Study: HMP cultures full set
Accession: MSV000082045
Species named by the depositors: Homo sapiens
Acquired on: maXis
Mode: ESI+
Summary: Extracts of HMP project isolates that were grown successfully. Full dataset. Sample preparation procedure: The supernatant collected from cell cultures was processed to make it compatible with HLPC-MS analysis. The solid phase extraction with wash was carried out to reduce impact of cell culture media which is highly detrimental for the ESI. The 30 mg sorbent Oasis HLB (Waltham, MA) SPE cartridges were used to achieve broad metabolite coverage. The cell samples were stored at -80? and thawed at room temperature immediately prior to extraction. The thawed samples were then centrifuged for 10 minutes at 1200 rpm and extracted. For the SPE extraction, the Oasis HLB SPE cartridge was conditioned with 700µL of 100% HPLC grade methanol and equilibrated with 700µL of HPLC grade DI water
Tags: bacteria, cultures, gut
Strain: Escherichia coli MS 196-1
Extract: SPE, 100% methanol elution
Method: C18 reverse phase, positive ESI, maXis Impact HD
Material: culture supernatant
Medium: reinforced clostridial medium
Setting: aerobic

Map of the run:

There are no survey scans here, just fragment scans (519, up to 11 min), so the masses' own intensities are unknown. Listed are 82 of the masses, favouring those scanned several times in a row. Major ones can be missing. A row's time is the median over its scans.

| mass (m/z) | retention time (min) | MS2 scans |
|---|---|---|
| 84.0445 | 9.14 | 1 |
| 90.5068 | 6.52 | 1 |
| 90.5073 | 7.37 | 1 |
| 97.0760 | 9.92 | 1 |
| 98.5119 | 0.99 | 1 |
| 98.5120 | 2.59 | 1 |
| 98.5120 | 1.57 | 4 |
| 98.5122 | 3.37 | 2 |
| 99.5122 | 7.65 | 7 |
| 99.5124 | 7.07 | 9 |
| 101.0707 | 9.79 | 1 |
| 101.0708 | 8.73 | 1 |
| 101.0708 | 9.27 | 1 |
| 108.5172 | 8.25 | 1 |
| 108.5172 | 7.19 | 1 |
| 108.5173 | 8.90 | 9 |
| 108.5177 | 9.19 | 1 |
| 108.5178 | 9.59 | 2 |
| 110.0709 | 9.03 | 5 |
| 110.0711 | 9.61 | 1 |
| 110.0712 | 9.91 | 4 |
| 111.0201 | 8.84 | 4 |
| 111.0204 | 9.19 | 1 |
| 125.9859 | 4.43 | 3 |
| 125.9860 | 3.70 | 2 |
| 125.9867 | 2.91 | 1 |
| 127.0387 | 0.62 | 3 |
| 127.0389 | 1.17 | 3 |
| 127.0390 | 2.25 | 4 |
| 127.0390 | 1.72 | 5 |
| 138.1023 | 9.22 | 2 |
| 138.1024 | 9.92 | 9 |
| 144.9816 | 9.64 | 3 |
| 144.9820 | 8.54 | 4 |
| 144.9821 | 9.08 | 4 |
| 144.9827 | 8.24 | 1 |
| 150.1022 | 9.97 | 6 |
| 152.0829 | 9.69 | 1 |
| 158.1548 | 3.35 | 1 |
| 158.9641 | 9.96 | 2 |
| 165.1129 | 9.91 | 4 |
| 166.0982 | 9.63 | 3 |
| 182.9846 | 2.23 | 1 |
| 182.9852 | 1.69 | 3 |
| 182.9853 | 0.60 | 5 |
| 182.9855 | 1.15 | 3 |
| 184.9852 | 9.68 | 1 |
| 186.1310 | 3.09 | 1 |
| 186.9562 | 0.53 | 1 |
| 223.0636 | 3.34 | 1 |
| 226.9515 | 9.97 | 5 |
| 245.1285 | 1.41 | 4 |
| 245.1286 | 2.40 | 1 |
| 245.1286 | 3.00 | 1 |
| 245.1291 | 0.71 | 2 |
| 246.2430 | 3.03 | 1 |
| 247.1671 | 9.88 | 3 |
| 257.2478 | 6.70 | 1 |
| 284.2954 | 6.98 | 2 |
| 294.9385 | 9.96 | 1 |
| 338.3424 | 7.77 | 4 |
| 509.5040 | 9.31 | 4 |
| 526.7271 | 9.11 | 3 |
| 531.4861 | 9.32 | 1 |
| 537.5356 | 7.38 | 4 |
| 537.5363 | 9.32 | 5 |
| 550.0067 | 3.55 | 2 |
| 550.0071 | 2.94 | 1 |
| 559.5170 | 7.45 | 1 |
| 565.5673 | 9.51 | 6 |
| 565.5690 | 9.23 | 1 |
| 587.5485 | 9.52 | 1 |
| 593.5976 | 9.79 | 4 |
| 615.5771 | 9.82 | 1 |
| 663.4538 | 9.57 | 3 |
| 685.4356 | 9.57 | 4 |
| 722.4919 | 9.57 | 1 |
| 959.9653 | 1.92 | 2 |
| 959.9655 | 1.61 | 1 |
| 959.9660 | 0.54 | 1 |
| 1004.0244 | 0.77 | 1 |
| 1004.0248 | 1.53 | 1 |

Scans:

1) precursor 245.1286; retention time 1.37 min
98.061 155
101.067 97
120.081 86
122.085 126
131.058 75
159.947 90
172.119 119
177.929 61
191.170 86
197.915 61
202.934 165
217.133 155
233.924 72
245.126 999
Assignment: Likely formula C14H16N2O2 ([M+H]+, ion C14H17N2O2+).

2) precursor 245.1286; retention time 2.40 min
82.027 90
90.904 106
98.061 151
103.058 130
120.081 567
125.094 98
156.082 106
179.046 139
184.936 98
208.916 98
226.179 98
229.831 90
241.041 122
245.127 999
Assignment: Likely formula C14H16N2O2 ([M+H]+, ion C14H17N2O2+).

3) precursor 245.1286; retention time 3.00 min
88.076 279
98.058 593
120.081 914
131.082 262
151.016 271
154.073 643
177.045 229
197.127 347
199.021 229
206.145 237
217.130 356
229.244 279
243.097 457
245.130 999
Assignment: Likely formula C14H16N2O2 ([M+H]+, ion C14H17N2O2+).

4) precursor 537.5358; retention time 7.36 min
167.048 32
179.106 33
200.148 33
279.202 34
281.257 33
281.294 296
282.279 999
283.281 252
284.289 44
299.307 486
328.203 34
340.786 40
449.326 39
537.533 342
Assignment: Likely formula C34H68N2O2 ([M+H]+, ion C34H69N2O2+). Class: Fatty Acyls.
Peak formulas, by exact mass: m/z 281.294 C18H37N2+ | m/z 282.279 C18H36NO+ | m/z 299.307 C18H39N2O+ | m/z 537.533 C34H69N2O2+ (precursor)
Candidates for C34H68N2O2 [M+H]+, with the chance of each: 0.56 N-[2-(hexadecanoylamino)ethyl]hexadecanamide, CCCCCCCCCCCCCCCC(=O)NCCNC(=O)CCCCCCCCCCCCCCC | 0.44 not listed

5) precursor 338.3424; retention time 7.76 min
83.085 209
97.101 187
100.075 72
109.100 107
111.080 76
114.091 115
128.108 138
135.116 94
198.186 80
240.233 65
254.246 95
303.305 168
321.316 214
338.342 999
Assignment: Likely formula C22H43NO ([M+H]+, ion C22H44NO+). Class: Fatty Acyls.
Peak formulas, by exact mass: m/z 83.085 C6H11+ | m/z 97.101 C7H13+ | m/z 100.075 C5H10NO+ | m/z 109.100 C8H13+ | m/z 111.080 C7H11O+ | m/z 114.091 C6H12NO+ | m/z 128.108 C7H14NO+ | m/z 135.116 C10H15+ | m/z 198.186 C12H24NO+ | m/z 240.233 C15H30NO+ (C7H14 lost) | m/z 254.246 C16H32NO+ (C6H12 lost) | m/z 303.305 C22H39+ (H2O + NH3 lost) | m/z 321.316 C22H41O+ (NH3 lost) | m/z 338.342 C22H44NO+ (precursor)

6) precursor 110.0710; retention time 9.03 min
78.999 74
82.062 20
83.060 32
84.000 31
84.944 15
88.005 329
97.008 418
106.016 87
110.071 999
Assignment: Likely formula C5H7N3 ([M+H]+, ion C5H8N3+).

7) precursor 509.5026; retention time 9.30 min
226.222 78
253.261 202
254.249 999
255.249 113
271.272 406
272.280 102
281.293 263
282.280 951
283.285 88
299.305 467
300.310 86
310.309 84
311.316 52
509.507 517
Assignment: Likely formula C32H64N2O2 ([M+H]+, ion C32H65N2O2+). Class: Fatty Acyls.
Peak formulas, by exact mass: m/z 254.249 C16H32NO+ | m/z 271.272 C16H35N2O+ | m/z 281.293 C18H37N2+ | m/z 282.280 C18H36NO+ | m/z 299.305 C18H39N2O+ | m/z 310.309 C20H40NO+ | m/z 509.507 C32H65N2O2+ (precursor)
Candidates for C32H64N2O2 [M+H]+, with the chance of each: 0.50 N-[2-(tetradecanoylamino)ethyl]hexadecanamide, CCCCCCCCCCCCCCCC(=O)NCCNC(=O)CCCCCCCCCCCCC | 0.50 not listed

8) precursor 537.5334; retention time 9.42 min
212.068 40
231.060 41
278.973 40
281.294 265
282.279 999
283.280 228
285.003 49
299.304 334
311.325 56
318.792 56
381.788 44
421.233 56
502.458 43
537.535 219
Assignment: Likely formula C34H68N2O2 ([M+H]+, ion C34H69N2O2+). A better scan would help confirm this.
Peak formulas, by exact mass: m/z 281.294 C18H37N2+ | m/z 282.279 C18H36NO+ | m/z 299.304 C18H39N2O+ | m/z 537.535 C34H69N2O2+ (precursor)
Candidates for C34H68N2O2 [M+H]+, with the chance of each: 0.21 N-[2-(hexadecanoylamino)ethyl]hexadecanamide, CCCCCCCCCCCCCCCC(=O)NCCNC(=O)CCCCCCCCCCCCCCC | 0.03 2-hexyl-N-[2-(2-hexyldecanoylamino)ethyl]decanamide, CCCCCCCCC(CCCCCC)C(=O)NCCNC(=O)C(CCCCCC)CCCCCCCC | 0.76 not listed

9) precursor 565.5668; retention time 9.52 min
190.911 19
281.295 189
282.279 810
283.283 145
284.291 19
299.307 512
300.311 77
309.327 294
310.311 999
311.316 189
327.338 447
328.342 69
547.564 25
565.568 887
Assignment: Likely N-[2-(hexadecanoylamino)ethyl]octadecanamide, CCCCCCCCCCCCCCCCCC(=O)NCCNC(=O)CCCCCCCCCCCCCCC or a close isomer (C36H72N2O2, [M+H]+). Class: Fatty Acyls.
Peak formulas, by exact mass: m/z 281.295 C18H37N2+ | m/z 282.279 C18H36NO+ | m/z 299.307 C18H39N2O+ | m/z 309.327 C20H41N2+ | m/z 310.311 C20H40NO+ | m/z 327.338 C20H43N2O+ | m/z 565.568 C36H73N2O2+ (precursor)

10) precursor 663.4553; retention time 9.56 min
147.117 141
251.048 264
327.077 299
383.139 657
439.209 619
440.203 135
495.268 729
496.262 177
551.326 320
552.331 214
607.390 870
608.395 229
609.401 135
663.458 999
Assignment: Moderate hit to Tris(2,4-di-tert-butylphenyl)phosphate, CC(C)(C)c1ccc(OP(=O)(Oc2ccc(C(C)(C)C)cc2C(C)(C)C)Oc2ccc(C(C)(C)C)cc2C(C)(C)C)c(C(C)(C)C)c1; C42H63O4P as [M+H]+. The formula is firmer than the structure. Belongs to Organic acids and derivatives > Organic phosphoric acids and derivatives.
Peak formulas, by exact mass: m/z 383.139 C22H24O4P+ | m/z 495.268 C30H40O4P+ | m/z 551.326 C34H48O4P+ | m/z 552.331 C34H49O4P+• | m/z 607.390 C38H56O4P+ (C4H8 lost) | m/z 609.401 C38H58O4P+ (C4H6 lost) | m/z 663.458 C42H64O4P+ (precursor)

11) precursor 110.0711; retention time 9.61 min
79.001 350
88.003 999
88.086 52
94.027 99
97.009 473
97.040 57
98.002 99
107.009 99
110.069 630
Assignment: Likely formula C5H7N3 ([M+H]+, ion C5H8N3+).

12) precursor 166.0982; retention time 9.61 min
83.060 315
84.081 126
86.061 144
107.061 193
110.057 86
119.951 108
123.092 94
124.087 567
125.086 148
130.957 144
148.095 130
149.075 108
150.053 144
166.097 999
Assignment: Likely formula C8H11N3O ([M+H]+, ion C8H12N3O+). A better scan would help confirm this.
Peak formulas, by exact mass: m/z 83.060 C4H7N2+ (C4H5NO lost) | m/z 84.081 C5H10N+ (C3H2N2O lost) | m/z 86.061 C4H8NO+ (C4H4N2 lost) | m/z 107.061 C6H7N2+ (C2H5NO lost) | m/z 123.092 C7H11N2+ (HNCO lost) | m/z 124.087 C6H10N3+ (C2H2O lost) | m/z 166.097 C8H12N3O+ (precursor)

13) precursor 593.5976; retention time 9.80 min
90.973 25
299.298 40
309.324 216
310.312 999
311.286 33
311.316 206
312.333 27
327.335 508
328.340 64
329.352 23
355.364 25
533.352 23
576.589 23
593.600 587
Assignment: Likely CCCCCCCCCCCCCCCCCC(=O)NCCNC(=O)CCCCCCCCCCCCCCCCC or a close isomer (C38H76N2O2, [M+H]+). Class: Fatty Acyls.
Peak formulas, by exact mass: m/z 309.324 C20H41N2+ | m/z 310.312 C20H40NO+ | m/z 327.335 C20H43N2O+ | m/z 593.600 C38H77N2O2+ (precursor)

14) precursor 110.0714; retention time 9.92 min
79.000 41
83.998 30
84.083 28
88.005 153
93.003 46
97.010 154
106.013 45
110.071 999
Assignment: Likely formula C5H7N3 ([M+H]+, ion C5H8N3+).

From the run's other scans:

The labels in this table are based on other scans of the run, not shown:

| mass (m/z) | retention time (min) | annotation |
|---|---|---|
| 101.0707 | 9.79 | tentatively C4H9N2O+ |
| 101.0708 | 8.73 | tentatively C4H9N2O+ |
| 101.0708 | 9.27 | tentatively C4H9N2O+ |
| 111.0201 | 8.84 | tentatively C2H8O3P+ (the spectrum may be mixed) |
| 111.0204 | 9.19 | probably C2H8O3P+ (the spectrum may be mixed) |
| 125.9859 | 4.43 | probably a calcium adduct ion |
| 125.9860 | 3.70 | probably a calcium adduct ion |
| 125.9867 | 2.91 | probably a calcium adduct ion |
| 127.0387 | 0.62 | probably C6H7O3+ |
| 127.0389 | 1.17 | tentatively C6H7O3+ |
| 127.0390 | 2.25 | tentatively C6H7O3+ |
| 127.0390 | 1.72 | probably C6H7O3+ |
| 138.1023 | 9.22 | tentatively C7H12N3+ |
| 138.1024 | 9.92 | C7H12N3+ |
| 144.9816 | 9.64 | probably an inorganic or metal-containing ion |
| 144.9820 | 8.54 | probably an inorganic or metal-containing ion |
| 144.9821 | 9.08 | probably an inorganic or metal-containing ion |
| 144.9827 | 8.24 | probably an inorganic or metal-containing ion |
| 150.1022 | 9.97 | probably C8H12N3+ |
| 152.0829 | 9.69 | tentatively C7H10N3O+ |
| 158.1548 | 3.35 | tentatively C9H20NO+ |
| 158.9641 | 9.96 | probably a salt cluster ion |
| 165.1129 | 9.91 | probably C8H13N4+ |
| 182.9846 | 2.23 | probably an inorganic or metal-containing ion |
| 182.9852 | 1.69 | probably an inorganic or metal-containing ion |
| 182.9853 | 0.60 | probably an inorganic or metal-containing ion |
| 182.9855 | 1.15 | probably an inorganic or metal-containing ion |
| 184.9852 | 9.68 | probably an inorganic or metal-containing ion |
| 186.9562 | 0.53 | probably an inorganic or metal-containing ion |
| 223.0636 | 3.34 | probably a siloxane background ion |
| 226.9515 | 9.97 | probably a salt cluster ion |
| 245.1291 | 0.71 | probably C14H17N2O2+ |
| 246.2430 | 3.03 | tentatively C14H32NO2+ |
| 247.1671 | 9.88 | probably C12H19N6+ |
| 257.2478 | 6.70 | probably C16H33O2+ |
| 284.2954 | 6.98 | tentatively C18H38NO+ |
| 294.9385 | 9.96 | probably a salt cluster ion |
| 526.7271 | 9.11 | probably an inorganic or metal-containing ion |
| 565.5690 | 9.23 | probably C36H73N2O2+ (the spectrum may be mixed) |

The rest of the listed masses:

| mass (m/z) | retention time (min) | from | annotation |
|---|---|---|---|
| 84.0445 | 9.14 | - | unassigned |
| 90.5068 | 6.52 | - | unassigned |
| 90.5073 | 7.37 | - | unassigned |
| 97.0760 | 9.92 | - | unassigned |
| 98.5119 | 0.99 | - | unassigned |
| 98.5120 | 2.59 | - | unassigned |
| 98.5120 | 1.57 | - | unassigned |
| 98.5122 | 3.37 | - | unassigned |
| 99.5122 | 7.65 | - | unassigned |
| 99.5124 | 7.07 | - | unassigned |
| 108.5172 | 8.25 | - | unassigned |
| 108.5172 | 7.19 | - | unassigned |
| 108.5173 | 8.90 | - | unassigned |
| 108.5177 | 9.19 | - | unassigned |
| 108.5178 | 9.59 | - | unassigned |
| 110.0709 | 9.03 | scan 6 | probably C5H7N3 [M+H]+ |
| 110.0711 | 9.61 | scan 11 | probably C5H7N3 [M+H]+ |
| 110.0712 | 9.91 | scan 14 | probably C5H7N3 [M+H]+ |
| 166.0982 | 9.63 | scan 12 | probably C8H11N3O [M+H]+ |
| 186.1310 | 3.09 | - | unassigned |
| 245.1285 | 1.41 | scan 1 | probably C14H16N2O2 [M+H]+ |
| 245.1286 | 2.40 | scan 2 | probably C14H16N2O2 [M+H]+ |
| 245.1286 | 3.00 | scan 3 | probably C14H16N2O2 [M+H]+ |
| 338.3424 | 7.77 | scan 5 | probably C22H43NO [M+H]+ |
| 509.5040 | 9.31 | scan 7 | probably C32H64N2O2 [M+H]+ |
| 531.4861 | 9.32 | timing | probably [M+Na]+ of the molecule that gives 509.5040 (C32H64N2O2) |
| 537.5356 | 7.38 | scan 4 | probably C34H68N2O2 [M+H]+ |
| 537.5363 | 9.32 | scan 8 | probably C34H68N2O2 [M+H]+ |
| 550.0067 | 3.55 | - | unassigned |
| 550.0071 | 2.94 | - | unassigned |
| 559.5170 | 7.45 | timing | probably [M+Na]+ of the molecule that gives 537.5356 (C34H68N2O2) |
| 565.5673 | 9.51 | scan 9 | likely N-[2-(hexadecanoylamino)ethyl]octadecanamide or an isomer, C36H72N2O2 [M+H]+, usually a lab contaminant |
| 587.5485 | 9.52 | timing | probably [M+Na]+ of the molecule that gives 565.5673 (likely N-[2-(hexadecanoylamino)ethyl]octadecanamide or an isomer), usually a lab contaminant |
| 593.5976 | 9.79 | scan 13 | likely CCCCCCCCCCCCCCCCCC(=O)NCCNC(=O)CCCCCCCCCCCCCCCCC or an isomer, C38H76N2O2 [M+H]+, usually a lab contaminant |
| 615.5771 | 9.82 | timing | probably [M+Na]+ of the molecule that gives 593.5976 (C38H76N2O2), usually a lab contaminant |
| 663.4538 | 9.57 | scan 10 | tentatively Tris(2,4-di-tert-butylphenyl)phosphate or an isomer, C42H63O4P [M+H]+, usually a lab contaminant |
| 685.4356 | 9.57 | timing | probably [M+Na]+ of the molecule that gives 663.4538 (tentatively Tris(2,4-di-tert-butylphenyl)phosphate or an isomer), usually a lab contaminant |
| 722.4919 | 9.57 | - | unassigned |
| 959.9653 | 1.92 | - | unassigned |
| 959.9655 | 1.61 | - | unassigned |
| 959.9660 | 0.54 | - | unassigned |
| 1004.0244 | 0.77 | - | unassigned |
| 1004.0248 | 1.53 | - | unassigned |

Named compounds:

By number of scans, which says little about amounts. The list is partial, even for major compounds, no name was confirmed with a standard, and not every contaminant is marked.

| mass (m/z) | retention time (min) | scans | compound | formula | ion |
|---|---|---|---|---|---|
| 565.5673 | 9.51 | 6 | likely N-[2-(hexadecanoylamino)ethyl]octadecanamide or an isomer, usually a lab contaminant | C36H72N2O2 | [M+H]+ |
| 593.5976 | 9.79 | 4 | likely CCCCCCCCCCCCCCCCCC(=O)NCCNC(=O)CCCCCCCCCCCCCCCCC or an isomer, usually a lab contaminant | C38H76N2O2 | [M+H]+ |
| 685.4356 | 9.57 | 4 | tentatively Tris(2,4-di-tert-butylphenyl)phosphate or an isomer, usually a lab contaminant | C42H63O4P | probably [M+Na]+ |